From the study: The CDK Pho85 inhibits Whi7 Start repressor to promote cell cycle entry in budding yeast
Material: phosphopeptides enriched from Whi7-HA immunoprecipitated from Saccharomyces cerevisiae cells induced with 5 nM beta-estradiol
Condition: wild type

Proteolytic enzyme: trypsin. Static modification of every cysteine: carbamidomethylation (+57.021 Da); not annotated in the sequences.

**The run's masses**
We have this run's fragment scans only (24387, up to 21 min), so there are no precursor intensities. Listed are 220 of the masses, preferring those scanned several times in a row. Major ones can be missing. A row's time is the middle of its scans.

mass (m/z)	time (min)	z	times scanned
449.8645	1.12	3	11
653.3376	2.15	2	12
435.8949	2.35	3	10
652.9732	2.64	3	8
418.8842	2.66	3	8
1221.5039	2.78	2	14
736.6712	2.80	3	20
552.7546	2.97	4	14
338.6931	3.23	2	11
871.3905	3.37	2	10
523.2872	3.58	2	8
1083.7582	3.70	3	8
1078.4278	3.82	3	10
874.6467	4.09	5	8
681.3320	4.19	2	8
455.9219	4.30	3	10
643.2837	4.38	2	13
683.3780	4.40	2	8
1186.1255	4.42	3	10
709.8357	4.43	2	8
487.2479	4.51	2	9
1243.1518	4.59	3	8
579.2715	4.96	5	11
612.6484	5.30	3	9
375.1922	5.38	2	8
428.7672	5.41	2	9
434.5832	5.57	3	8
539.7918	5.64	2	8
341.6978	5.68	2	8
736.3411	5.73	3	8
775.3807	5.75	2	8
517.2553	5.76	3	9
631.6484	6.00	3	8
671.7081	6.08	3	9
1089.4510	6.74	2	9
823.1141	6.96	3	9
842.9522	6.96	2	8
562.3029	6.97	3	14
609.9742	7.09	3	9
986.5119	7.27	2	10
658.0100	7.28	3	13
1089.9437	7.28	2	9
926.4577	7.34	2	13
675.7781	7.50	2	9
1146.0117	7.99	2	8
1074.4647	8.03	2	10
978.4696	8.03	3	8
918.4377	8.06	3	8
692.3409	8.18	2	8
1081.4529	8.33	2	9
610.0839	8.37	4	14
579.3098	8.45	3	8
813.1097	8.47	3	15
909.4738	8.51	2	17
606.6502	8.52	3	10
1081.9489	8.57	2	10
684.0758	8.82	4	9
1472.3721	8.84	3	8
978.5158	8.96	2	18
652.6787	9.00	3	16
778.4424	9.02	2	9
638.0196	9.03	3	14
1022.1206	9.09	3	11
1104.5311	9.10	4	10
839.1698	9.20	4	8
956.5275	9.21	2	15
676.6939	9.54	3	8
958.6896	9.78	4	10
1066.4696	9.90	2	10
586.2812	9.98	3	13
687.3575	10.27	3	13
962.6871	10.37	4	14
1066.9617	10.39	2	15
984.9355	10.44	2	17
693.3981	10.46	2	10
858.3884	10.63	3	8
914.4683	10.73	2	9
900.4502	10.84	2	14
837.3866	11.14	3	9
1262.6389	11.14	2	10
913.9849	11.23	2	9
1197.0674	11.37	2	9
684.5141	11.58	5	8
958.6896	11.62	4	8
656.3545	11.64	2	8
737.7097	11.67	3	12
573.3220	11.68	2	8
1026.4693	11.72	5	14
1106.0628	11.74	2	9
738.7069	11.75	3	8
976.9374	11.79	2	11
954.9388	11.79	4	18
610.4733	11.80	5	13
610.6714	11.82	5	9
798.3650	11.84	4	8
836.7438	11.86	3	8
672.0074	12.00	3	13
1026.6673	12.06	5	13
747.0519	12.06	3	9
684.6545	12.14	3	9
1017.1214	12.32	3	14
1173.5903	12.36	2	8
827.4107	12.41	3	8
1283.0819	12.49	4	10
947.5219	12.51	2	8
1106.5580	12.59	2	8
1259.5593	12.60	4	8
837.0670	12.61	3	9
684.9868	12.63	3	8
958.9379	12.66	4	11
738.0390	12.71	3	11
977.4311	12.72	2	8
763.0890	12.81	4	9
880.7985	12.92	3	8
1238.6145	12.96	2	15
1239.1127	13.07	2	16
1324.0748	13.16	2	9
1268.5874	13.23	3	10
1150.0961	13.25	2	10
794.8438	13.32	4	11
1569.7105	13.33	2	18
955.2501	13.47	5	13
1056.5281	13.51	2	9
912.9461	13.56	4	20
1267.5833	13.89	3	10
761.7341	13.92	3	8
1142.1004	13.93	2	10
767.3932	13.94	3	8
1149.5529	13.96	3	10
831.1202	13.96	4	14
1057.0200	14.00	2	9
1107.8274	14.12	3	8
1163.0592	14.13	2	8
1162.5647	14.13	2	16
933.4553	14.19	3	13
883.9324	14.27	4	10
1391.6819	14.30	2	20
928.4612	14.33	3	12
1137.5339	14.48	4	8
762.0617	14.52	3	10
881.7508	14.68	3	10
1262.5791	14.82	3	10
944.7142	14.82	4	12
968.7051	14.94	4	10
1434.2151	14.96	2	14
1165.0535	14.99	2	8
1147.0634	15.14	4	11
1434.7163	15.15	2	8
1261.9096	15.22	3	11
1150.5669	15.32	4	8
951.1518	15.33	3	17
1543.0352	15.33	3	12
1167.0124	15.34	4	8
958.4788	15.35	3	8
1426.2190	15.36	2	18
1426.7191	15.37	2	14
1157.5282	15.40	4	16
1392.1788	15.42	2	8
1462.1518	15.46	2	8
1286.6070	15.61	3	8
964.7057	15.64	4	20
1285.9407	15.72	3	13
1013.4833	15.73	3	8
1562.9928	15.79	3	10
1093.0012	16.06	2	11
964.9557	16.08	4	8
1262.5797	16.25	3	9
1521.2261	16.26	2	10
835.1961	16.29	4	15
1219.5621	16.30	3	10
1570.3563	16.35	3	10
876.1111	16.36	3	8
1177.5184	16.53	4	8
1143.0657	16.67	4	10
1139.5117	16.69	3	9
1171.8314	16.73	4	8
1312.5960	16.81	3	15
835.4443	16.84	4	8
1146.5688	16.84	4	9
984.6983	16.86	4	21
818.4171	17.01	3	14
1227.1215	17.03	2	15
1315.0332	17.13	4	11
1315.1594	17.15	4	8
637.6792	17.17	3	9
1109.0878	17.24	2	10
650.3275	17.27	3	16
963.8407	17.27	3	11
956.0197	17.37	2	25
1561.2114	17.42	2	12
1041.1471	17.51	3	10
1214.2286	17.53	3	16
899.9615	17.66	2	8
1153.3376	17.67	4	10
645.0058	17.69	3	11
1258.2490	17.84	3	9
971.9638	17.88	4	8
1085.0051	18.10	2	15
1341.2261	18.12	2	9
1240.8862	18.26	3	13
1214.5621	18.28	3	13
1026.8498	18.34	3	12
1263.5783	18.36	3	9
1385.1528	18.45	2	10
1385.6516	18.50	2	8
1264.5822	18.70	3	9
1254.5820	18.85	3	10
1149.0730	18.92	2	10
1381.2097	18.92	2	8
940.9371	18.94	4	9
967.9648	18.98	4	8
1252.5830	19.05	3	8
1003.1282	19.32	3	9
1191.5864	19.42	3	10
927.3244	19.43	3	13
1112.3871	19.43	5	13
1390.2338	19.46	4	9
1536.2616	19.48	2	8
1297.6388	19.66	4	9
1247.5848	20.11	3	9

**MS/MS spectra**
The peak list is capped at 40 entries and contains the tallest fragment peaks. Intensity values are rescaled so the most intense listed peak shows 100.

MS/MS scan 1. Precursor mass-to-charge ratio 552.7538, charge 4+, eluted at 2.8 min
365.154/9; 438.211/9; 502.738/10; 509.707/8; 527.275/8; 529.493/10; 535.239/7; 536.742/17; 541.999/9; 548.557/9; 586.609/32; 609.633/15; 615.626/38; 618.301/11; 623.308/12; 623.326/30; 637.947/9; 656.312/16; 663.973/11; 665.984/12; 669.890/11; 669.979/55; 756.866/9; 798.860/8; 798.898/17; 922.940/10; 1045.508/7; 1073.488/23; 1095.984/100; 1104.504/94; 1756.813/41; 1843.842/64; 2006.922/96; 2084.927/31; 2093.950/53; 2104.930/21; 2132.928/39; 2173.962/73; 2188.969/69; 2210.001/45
Annotated peaks: y5 623.33, y7(2+) +HN[+0.9840] 438.21, y9 +GL 1045.51, y11(2+) +HE 656.31, y14(2+) +SVV 798.90, y15 +C 1756.81, y16 +S 1843.84, y17 +Y 2006.92, y18 +S 2093.95, p(2+) 1104.50
Interpretation: NSYSCSVVHEGLHN[+0.9840]HHTTK
Assignment confidence: 0.95

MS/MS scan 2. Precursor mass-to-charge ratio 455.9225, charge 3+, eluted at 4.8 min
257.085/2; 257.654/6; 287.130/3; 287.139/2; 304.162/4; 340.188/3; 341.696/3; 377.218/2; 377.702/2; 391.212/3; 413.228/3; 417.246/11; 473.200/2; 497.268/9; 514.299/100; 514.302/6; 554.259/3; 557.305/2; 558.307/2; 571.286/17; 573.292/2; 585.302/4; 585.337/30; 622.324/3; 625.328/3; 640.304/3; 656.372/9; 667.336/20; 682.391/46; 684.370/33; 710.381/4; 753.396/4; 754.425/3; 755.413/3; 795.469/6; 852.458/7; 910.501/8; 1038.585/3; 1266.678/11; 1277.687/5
Annotated peaks: y2 +ER 304.16, y3 +I 417.25, y4 +P 514.30, y4(2+) 257.65, y5 +A 585.34, y6 +P 682.39, y6(2+) 341.70, y7 +L 795.47, y8 +D 910.50, y9 +K 1038.59, y11 +NN 1266.68, b5 571.29, b6 +L 684.37, b7(2+) +P 391.21, b8 +A 852.46, y2-NH3 287.14, y4-NH3 497.27, y11-NH3(2+) 625.33, b5-NH3 554.26, b6-NH3 667.34, a6 656.37, int PIE 340.19
Interpretation: VNNKDLPAPIER
Assignment confidence: 0.99

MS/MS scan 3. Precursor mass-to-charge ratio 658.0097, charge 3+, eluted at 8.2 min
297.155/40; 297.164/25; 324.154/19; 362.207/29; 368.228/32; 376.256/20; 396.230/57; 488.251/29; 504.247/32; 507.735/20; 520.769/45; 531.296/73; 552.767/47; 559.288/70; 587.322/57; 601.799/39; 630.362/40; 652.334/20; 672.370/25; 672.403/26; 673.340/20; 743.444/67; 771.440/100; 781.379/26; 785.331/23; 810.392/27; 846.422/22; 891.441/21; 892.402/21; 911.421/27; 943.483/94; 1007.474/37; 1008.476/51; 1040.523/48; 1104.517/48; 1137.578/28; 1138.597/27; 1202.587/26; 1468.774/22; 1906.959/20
Annotated peaks: y3 +TKK 376.26, y5 +EM[+15.9949] 652.33, y6 +E 781.38, y8 +PE 1007.47, y9 +P 1104.52, y9(2+) 552.77, b3 +APQ 297.16, b4 +V 396.23, b5 +Y 559.29, b7 +VL 771.44, y7-CH4SO 846.42, y7-H2O 892.40, y9-CH4SO 1040.52, y9-CH4SO(2+) 520.77, y10-CH4SO 1137.58, a4 368.23, a5 531.30, a7 743.44, int PPE 324.15, int VYV 362.21, int PQVY 488.25, int PQVYV 587.32
Interpretation: APQVYVLPPPEEEM[+15.9949]TKK
Assignment confidence: 0.98

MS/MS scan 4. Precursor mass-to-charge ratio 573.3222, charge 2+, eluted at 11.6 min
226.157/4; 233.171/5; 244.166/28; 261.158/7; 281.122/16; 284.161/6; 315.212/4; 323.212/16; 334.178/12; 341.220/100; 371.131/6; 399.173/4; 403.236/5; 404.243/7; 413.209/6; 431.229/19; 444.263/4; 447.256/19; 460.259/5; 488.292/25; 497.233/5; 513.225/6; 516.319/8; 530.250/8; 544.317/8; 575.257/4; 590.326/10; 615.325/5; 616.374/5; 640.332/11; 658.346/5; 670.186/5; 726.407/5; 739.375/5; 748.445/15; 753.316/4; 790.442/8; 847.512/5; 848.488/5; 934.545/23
Annotated peaks: y2 +PK 244.17, y3 +P 341.22, y4 +F 488.29, y6 +FI 748.45, y7 +V 847.51, y8 +S 934.55, y2-H2O 226.16, y3-H2O 323.21, b4-H2O 281.12, int PSV 284.16, int SVF 334.18, int PSVF 431.23, int PSVFI 544.32
Interpretation: GGPSVFIFPPK
Assignment confidence: 0.99

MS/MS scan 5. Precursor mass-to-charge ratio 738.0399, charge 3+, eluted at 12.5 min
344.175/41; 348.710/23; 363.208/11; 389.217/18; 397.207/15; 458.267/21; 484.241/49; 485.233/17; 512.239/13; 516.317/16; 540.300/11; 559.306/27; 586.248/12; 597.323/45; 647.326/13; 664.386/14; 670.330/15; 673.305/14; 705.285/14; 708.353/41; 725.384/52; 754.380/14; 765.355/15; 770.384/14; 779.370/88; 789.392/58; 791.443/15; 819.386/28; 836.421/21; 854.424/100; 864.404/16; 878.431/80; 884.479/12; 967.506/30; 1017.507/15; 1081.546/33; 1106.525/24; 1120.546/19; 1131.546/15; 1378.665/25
Annotated peaks: y3 +SYK 397.21, y4 +S 484.24, y5 +I 597.32, y6 +Q 725.38, y7 +E 854.42, y8 +I 967.51, y9 +N 1081.55, b4 458.27, b5 +T 559.31, b7 +TE 789.39, b9 +ID 1017.51, b10 +N 1131.55, y6-NH3 708.35, y7-H2O 836.42, b8-H2O 884.48, int NIEQ 485.23
Interpretation: SKELTTEIDNNIEQISSYK
Assignment confidence: 0.99
From: Keratin, type I cytoskeletal 10 (KRT10, P13645, Homo sapiens) (or a close relative), a common contaminant
Probable co-eluting peptide: LGEHNIDVLEGNEQFINAAK [z=3] - y5 516.32, b7 779.37, y7 791.44, b8 878.43

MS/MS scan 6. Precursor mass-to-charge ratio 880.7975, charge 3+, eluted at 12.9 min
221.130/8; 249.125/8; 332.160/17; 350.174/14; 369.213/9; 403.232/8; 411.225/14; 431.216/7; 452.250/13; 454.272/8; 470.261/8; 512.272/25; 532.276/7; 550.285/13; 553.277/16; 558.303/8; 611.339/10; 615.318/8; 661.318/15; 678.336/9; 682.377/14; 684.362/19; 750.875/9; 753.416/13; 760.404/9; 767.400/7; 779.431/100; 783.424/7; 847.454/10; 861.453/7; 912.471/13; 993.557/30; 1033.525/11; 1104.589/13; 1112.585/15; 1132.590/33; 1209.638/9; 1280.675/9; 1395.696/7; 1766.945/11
Annotated peaks: y3 +TYK 411.23, y4 +T 512.27, y5 +V 611.34, y6 +A 682.38, y7 +P 779.43, y9 +LT 993.56, y11 +SE 1209.64, y12 +A 1280.68, y13 +D 1395.70, b2 +TF 249.13, b3 +T 350.17, b5 +VT 550.29, b9 1033.53, b10 +V 1132.59, y10-H2O 1104.59, b3-H2O 332.16, b5-H2O 532.28, b6-H2O 661.32, b14-H2O(2+) 750.88, a2 221.13, int TPAV 369.21, int TVTE 431.22, int PAVTT 470.26
Interpretation: TFTVTEKPEVIDASELTPAVTTYK
Assignment confidence: 0.99
From: Immunoglobulin G-binding protein G (spg, P06654, Streptococcus sp.), a common contaminant

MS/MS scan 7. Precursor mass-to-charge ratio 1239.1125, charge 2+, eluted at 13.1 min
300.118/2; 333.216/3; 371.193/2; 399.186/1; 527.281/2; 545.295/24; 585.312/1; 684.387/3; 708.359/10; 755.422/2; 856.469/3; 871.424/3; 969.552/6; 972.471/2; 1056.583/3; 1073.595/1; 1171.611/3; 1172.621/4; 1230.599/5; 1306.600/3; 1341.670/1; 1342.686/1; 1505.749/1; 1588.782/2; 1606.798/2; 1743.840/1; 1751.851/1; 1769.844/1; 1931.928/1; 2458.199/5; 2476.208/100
Annotated peaks: y3 +SVK 333.22, y5 +PD 545.30, y6 +Y 708.36, y7 +Y 871.42, y8 +T 972.47, b4 585.31, b5 +V 684.39, b6 +A 755.42, b15 1606.80, y5-H2O 527.28, b16-H2O 1751.85, p-NH3(2+) 1230.60, int PDS 300.12, int PDSV 399.19
Interpretation: RLEWVASISGGVSYTYYPDSVK
Assignment confidence: 0.90

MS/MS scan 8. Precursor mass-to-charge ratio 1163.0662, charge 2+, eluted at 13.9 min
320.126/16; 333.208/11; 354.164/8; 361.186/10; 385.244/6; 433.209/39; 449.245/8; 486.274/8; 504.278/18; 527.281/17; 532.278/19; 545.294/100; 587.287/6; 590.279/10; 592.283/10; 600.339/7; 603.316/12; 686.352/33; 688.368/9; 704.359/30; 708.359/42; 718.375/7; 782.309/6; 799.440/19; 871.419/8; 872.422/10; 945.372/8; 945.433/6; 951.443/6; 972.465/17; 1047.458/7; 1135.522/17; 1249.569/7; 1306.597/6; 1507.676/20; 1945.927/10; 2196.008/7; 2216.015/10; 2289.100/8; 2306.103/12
Annotated peaks: y5 545.29, y6 +Y 708.36, y7 +Y 871.42, y8 +T 972.47, y9 +Y 1135.52, b3 +LEW[+3.9949] 433.21, b4 +V 532.28, b5 +A 603.32, y5-H2O 527.28, int EW[+3.9949] 320.13, int W[+3.9949]VA 361.19
Interpretation: LEW[+3.9949]VASISGGVSYTYYPDSVK
Assignment confidence: 0.40

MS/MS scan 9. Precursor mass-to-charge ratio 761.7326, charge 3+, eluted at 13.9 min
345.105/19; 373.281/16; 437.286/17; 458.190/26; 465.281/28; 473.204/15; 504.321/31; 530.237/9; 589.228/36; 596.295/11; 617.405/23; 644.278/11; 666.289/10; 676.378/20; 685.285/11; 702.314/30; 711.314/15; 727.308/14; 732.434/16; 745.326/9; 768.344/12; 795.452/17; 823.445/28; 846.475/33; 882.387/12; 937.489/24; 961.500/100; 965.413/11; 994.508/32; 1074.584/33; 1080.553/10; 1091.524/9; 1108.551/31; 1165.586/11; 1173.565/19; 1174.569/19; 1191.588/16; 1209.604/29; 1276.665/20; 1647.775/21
Annotated peaks: y3 +LIK 373.28, y4 +M 504.32, y5 +I 617.41, y6 +D 732.43, y7 +N 846.48, y8 +D 961.50, y9 +L 1074.58, b4 465.28, b6 +PN 676.38, b7 +F 823.45, b8 +N 937.49, b9 +G 994.51, b10 +N 1108.55, b11 +T 1209.60, b10-NH3 1091.52, b11-H2O 1191.59, b11-H2O(2+) 596.30, a4 437.29, a7 795.45, a10 1080.55, int DND 345.11, int LDND 458.19, int PNFNG 530.24, int PNFNGN 644.28
Interpretation: IITHPNFNGNTLDNDIMLIK
Assignment confidence: 0.99
From: Trypsin (P00761, Sus scrofa), a common contaminant

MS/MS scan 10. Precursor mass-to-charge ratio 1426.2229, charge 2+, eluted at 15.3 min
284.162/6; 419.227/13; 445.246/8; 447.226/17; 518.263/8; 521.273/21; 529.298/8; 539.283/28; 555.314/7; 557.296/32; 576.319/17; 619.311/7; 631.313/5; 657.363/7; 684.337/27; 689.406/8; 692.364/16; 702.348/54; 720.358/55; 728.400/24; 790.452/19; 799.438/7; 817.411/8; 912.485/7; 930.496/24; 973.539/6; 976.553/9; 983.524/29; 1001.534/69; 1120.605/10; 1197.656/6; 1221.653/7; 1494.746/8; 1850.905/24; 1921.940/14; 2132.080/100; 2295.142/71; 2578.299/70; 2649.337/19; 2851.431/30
Annotated peaks: y5 576.32, y6 +L 689.41, y7 +T 790.45, y9 +SV 976.55, y11 +GS 1120.61, y12 +T 1221.65, y15 +GDT 1494.75, y18 +PVC 1850.91, y19 +A 1921.94, y21 +PL 2132.08, y22 +Y 2295.14, y25 +PSV 2578.30, y26 +A 2649.34, b6 557.30, b7 +Y 720.36, b8 +P 817.41, b9 +L 930.50, b10 +A 1001.53, b12 +PV 1197.66, b6-H2O 539.28, b7-H2O 702.35, b9-H2O 912.49, b10-H2O 983.52, a6 529.30, a7 692.36, a10 973.54, p 2851.43, int PSV 284.16, int YPLA 445.25, int PSVY 447.23, int PSVYPL 657.36
Interpretation: TTAPSVYPLAPVCGDTTGSSVTLGCLVK
Assignment confidence: 0.99

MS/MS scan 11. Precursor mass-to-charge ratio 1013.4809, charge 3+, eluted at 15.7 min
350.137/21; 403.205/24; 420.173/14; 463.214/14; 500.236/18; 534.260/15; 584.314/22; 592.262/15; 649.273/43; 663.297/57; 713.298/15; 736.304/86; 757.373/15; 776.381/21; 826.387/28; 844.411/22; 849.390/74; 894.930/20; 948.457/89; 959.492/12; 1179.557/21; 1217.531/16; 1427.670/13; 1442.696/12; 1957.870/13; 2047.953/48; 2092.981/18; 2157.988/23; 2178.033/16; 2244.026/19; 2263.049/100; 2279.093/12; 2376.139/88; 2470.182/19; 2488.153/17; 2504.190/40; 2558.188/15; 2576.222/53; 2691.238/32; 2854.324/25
Annotated peaks: y3 +NNR 403.21, y5 +MD 649.27, y6 +S 736.30, y7 +L 849.39, y8 +V 948.46, y15(2+) 844.41, y16(2+) +T 894.93, y18 +MQ 2047.95, y20 +SQ 2263.05, y21 +L 2376.14, y23 +AE 2576.22, y24 +D 2691.24, y25 +Y 2854.32, y25(2+) 1427.67, b4 463.21, b5 +A 534.26, b6 +E 663.30, b7 +L 776.38, y19-H2O 2157.99, y21-H2O(2+) 1179.56, y22-NH3 2488.15, y23-H2O 2558.19, b23-NH3 2504.19, int YDA 350.14
Interpretation: ALYDAELSQMQTHISDTSVVLSMDNNR
Assignment confidence: 0.99
From: Keratin, type II cytoskeletal 6A (KRT6A, P02538, Homo sapiens) (or a close relative), a common contaminant

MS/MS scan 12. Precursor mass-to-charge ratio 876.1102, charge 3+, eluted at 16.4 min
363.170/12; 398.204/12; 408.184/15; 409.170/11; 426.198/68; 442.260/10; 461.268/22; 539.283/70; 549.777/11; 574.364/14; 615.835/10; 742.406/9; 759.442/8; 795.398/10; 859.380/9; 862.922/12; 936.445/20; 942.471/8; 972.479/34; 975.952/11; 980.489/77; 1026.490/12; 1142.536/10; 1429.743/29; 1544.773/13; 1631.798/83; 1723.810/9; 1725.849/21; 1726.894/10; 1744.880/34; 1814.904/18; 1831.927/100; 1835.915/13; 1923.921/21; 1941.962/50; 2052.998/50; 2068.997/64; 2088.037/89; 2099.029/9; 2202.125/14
Annotated peaks: y4 461.27, y5 +L 574.36, y7 +NA 759.44, y13 1429.74, y14 +D 1544.77, y15 +S 1631.80, y16 +I 1744.88, y17 +S 1831.93, y18(2+) +Q 980.49, y19 +Q 2088.04, b4 426.20, b5 +L 539.28, b7 +QQ 795.40, b19 2053.00, y7-NH3 742.41, y16-H2O 1726.89, y17-NH3 1814.90, y18-H2O 1941.96, b4-H2O 408.18, b4-NH3 409.17, a4 398.20
Interpretation: [-17.0265]-QISNLQQSISDAEQRGENALKDAK
Assignment confidence: 0.90
From: Keratin, type II cytoskeletal 1 (KRT1, P04264, Homo sapiens) (or a close relative), a common contaminant

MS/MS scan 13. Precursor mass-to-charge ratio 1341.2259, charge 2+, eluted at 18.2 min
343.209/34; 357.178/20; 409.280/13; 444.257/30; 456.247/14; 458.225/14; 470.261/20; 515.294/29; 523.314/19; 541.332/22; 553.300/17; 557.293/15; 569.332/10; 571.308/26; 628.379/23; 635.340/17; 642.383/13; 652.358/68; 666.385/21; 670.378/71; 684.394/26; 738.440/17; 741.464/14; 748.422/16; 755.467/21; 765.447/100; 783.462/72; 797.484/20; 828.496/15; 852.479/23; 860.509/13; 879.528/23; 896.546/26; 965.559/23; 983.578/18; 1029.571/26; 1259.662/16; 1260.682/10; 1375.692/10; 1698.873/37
Annotated peaks: y3 +PAR 343.21, y4 +T 444.26, y5 +A 515.29, y6 +L 628.38, y7 +L 741.46, y8 +S 828.50, y10 +SN 1029.57, y12 +TE 1259.66, y16 1698.87, b5 541.33, b6 +E 670.38, b7 +L 783.46, b8 +I 896.55, b9 +S 983.58, b4-H2O 409.28, b7-H2O 765.45, b9-H2O 965.56, a6 642.38, a7 755.47, int INE 357.18, int TINE 458.23, int INEL 470.26
Interpretation: VLTINELISPNLDTESNSLLATPAR
Assignment confidence: 0.99
From: Protein SRL3 (SRL3, P36167)

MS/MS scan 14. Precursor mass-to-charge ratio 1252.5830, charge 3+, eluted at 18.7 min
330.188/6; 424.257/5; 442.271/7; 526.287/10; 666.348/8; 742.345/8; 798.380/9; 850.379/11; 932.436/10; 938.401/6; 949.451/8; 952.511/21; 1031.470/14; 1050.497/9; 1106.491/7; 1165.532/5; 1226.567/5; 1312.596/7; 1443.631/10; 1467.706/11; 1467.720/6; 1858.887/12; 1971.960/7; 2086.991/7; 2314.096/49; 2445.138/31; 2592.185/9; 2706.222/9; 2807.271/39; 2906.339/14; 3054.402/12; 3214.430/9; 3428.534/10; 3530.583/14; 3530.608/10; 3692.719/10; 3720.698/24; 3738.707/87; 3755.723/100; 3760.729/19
Annotated peaks: y5 666.35, y8 +GKT 952.51, y12 1467.72, y15 +YVE 1858.89, y16 +I 1971.96, y17 +D 2086.99, y22 2706.22, y23 +T 2807.27, y24 +V 2906.34, b4 442.27, b7 +TCM[+15.9949] 850.38, b8 +V 949.45, b9 +T 1050.50, b10 +D 1165.53, b11 +F 1312.60, b12 +M 1443.63, b4-H2O 424.26, b5-NH3 526.29, b8-NH3 932.44, b29-H2O 3428.53, p 3755.72
Interpretation: QVTLTCM[+15.9949]VTDFMPEDIYVEWTNNGKTELNYK
Assignment confidence: 0.90

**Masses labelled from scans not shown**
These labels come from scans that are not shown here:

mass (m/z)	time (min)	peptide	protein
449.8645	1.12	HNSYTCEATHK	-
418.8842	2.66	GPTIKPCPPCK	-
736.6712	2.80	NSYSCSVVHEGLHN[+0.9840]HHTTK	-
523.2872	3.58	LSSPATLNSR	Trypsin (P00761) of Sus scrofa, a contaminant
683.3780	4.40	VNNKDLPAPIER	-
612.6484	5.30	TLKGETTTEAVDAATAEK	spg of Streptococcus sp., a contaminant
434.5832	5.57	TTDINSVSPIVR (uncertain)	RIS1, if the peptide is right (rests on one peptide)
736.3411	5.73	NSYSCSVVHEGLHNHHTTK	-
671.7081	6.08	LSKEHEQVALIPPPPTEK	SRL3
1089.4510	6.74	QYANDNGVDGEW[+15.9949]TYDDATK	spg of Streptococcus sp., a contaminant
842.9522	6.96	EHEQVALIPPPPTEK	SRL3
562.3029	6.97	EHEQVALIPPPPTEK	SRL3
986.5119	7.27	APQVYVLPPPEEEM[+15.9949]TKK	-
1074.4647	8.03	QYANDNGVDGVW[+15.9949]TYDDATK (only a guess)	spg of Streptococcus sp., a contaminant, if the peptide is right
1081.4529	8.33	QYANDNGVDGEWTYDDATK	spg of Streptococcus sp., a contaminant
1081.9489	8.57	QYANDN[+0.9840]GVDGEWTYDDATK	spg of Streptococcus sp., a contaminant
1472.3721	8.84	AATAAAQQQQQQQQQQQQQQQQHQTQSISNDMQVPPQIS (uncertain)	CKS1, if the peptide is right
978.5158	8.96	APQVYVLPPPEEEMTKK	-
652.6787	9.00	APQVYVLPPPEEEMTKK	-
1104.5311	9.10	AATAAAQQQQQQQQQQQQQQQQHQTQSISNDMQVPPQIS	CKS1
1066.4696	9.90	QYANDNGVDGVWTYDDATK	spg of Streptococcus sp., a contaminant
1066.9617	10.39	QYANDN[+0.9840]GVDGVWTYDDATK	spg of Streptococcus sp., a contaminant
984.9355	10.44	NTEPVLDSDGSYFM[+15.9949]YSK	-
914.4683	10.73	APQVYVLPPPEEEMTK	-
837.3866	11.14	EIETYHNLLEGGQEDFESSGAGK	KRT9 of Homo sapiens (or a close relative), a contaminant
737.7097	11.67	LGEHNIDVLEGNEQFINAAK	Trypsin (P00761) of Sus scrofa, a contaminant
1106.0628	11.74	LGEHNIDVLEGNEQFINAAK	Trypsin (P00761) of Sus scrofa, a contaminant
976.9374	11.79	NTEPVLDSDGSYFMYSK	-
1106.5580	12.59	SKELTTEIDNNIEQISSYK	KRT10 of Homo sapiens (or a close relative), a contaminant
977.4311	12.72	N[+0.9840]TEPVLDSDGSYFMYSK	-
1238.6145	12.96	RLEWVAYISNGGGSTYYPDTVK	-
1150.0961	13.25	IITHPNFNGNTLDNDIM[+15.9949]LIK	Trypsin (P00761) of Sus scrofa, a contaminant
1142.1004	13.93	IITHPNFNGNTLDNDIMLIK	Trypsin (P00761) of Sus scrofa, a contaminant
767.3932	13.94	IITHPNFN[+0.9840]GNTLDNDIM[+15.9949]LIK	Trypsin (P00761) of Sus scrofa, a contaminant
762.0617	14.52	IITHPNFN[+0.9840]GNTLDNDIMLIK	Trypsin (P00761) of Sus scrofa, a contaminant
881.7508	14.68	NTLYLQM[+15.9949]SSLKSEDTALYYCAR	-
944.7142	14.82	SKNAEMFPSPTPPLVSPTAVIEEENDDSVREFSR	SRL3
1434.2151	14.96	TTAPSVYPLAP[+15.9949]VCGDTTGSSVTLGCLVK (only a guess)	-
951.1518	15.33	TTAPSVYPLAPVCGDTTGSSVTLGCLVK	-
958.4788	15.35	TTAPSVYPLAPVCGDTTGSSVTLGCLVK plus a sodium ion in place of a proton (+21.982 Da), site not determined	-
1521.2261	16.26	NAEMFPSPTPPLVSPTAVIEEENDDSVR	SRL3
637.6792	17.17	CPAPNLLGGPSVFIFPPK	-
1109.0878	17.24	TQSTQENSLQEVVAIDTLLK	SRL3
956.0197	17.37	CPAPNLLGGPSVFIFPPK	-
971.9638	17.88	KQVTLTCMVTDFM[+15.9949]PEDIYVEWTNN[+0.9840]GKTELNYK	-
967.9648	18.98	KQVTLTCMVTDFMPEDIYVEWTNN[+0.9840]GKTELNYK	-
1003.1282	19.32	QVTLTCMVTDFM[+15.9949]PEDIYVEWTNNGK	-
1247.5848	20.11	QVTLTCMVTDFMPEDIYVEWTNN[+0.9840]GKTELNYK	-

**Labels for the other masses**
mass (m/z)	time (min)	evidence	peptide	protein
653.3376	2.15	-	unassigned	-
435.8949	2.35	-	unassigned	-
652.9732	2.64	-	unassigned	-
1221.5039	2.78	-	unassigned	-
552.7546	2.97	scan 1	NSYSCSVVHEGLHN[+0.9840]HHTTK	-
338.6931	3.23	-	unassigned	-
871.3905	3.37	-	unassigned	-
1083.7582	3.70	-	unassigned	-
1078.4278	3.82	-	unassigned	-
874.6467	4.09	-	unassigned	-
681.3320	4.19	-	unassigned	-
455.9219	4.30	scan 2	VNNKDLPAPIER	-
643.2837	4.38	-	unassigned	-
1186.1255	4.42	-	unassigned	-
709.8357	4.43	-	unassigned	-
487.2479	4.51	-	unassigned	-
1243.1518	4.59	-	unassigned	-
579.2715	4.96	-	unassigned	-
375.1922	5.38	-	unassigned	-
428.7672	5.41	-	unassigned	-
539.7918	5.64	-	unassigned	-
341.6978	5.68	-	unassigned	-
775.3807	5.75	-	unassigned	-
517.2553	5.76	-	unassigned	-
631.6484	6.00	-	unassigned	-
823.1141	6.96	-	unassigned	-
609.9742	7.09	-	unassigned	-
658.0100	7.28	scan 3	APQVYVLPPPEEEM[+15.9949]TKK	-
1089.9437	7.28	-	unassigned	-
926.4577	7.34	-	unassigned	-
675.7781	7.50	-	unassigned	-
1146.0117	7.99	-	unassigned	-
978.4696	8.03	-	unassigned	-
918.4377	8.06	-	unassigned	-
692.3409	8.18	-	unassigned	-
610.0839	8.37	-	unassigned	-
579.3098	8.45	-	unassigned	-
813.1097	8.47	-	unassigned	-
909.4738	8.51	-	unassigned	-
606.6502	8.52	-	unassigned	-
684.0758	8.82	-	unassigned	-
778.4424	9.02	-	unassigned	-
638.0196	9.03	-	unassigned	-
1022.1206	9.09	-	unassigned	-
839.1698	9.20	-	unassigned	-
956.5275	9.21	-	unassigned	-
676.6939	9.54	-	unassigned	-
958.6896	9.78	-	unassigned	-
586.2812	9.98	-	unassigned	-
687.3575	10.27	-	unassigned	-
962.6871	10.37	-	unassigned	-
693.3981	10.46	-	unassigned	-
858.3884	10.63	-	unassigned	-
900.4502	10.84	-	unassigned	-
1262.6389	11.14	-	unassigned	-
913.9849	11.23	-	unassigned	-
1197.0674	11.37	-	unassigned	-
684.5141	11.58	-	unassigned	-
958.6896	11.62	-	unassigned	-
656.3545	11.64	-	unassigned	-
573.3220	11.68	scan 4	GGPSVFIFPPK	-
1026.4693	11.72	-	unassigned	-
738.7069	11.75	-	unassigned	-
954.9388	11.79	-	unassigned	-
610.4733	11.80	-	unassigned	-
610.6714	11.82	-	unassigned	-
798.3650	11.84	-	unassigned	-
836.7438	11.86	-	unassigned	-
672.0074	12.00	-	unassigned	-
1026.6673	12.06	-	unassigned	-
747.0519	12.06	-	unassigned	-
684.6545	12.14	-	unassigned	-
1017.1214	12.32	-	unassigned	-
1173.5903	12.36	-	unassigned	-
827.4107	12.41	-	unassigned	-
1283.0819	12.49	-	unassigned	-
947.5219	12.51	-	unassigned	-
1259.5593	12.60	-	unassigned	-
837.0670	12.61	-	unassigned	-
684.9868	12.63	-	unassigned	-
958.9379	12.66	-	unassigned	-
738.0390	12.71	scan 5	SKELTTEIDNNIEQISSYK	KRT10 of Homo sapiens (or a close relative), a contaminant
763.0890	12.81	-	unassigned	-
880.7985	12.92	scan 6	TFTVTEKPEVIDASELTPAVTTYK	spg of Streptococcus sp., a contaminant
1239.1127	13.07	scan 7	RLEWVASISGGVSYTYYPDSVK	-
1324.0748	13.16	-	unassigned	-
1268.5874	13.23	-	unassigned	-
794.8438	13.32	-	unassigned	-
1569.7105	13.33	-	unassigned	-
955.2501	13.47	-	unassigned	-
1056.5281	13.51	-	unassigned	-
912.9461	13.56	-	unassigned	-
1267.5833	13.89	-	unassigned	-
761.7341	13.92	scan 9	IITHPNFNGNTLDNDIMLIK	Trypsin (P00761) of Sus scrofa, a contaminant
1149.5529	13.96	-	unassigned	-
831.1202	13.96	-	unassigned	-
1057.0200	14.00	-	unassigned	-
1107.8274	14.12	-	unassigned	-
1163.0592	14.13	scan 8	LEW[+3.9949]VASISGGVSYTYYPDSVK (only a guess)	-
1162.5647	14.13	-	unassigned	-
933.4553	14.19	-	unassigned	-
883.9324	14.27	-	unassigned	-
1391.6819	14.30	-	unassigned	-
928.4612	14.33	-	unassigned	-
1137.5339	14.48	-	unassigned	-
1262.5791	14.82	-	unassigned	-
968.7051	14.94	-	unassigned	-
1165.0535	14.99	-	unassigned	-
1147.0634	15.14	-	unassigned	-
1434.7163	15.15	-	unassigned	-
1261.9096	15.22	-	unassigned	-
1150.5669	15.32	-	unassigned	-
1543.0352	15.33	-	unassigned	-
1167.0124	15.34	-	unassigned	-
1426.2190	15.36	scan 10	TTAPSVYPLAPVCGDTTGSSVTLGCLVK	-
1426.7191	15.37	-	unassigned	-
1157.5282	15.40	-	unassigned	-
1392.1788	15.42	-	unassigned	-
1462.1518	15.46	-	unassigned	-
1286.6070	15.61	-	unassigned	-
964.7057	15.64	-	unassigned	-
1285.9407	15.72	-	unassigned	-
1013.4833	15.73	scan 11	ALYDAELSQMQTHISDTSVVLSMDNNR	KRT6A of Homo sapiens (or a close relative), a contaminant
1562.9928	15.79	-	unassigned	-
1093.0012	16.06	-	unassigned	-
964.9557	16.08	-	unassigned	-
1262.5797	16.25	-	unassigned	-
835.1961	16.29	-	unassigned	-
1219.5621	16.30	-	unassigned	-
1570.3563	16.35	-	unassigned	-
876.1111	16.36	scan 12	[-17.0265]-QISNLQQSISDAEQRGENALKDAK	KRT1 of Homo sapiens (or a close relative), a contaminant
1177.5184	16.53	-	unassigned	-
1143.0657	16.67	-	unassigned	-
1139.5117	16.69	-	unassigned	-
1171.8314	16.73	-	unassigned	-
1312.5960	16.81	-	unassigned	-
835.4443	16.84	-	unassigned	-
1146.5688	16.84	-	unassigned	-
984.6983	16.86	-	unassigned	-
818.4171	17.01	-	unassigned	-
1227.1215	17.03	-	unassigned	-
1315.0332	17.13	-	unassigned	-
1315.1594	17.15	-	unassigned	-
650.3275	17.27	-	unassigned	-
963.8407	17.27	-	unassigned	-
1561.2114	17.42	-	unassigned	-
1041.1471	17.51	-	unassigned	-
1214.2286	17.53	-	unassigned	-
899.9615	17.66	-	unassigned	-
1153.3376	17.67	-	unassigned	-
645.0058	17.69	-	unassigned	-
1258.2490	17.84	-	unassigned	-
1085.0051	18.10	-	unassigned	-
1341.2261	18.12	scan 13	VLTINELISPNLDTESNSLLATPAR	SRL3
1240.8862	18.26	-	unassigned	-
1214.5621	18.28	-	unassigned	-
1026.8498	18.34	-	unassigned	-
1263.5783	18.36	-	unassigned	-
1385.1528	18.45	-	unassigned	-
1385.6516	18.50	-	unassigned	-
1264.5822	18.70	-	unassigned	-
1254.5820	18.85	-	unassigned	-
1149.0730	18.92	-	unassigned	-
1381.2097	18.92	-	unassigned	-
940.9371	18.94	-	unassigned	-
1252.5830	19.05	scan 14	QVTLTCM[+15.9949]VTDFMPEDIYVEWTNNGKTELNYK	-
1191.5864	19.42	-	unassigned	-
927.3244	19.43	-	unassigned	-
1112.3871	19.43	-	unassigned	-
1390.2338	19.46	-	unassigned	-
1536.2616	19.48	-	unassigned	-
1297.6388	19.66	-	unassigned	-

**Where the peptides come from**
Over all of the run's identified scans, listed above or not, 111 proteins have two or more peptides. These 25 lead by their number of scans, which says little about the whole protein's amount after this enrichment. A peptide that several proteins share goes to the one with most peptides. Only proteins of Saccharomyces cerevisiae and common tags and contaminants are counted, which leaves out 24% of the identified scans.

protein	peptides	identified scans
Protein SRL3 (SRL3, P36167)	33	495
Keratin, type I cytoskeletal 9 (KRT9, P35527, Homo sapiens), a common contaminant	49	240
Keratin, type II cytoskeletal 1 (KRT1, P04264, Homo sapiens), a common contaminant	58	231
Keratin, type I cytoskeletal 10 (KRT10, P13645, Homo sapiens), a common contaminant	39	162
Trypsin (P00761, Sus scrofa), a common contaminant	18	151
Protein BMH1 (BMH1, P29311)	25	111
Immunoglobulin G-binding protein G (spg, P06654, Streptococcus sp.), a common contaminant	10	104
Keratin, type II cytoskeletal 2 epidermal (KRT2, P35908, Homo sapiens), a common contaminant	39	93
Heat shock protein SSA2 (SSA2, P10592)	31	65
Keratin, type I cytoskeletal 14 (KRT14, P02533, Homo sapiens), a common contaminant	24	61
Ribosome-associated molecular chaperone SSB1 (SSB1, P11484)	27	41
Elongation factor 1-alpha (TEF1, P02994)	17	40
Large ribosomal subunit protein uL24B (RPL26B, P53221)	12	35
Cyclin-dependent kinases regulatory subunit (CKS1, P20486)	6	31
Cyclin-dependent kinase 1 (CDC28, P00546)	15	30
Keratin, type II cytoskeletal 6A (KRT6A, P02538, Homo sapiens), a common contaminant	12	29
General transcriptional corepressor TUP1 (TUP1, P16649)	13	27
Keratin, type II cytoskeletal 5 (KRT5, P13647, Homo sapiens), a common contaminant	18	26
Small ribosomal subunit protein uS3 (RPS3, P05750)	13	26
Pyruvate kinase 1 (CDC19, P00549)	13	22
Keratin, type I cytoskeletal 16 (KRT16, P08779, Homo sapiens), a common contaminant	11	22
Glyceraldehyde-3-phosphate dehydrogenase 3 (TDH3, P00359)	10	22
Alpha-S1-casein (CSN1S1, P02662, Bos taurus), a common contaminant	7	22
Enolase 2 (ENO2, P00925)	14	21
Large ribosomal subunit protein uL4A (RPL4A, P10664)	10	20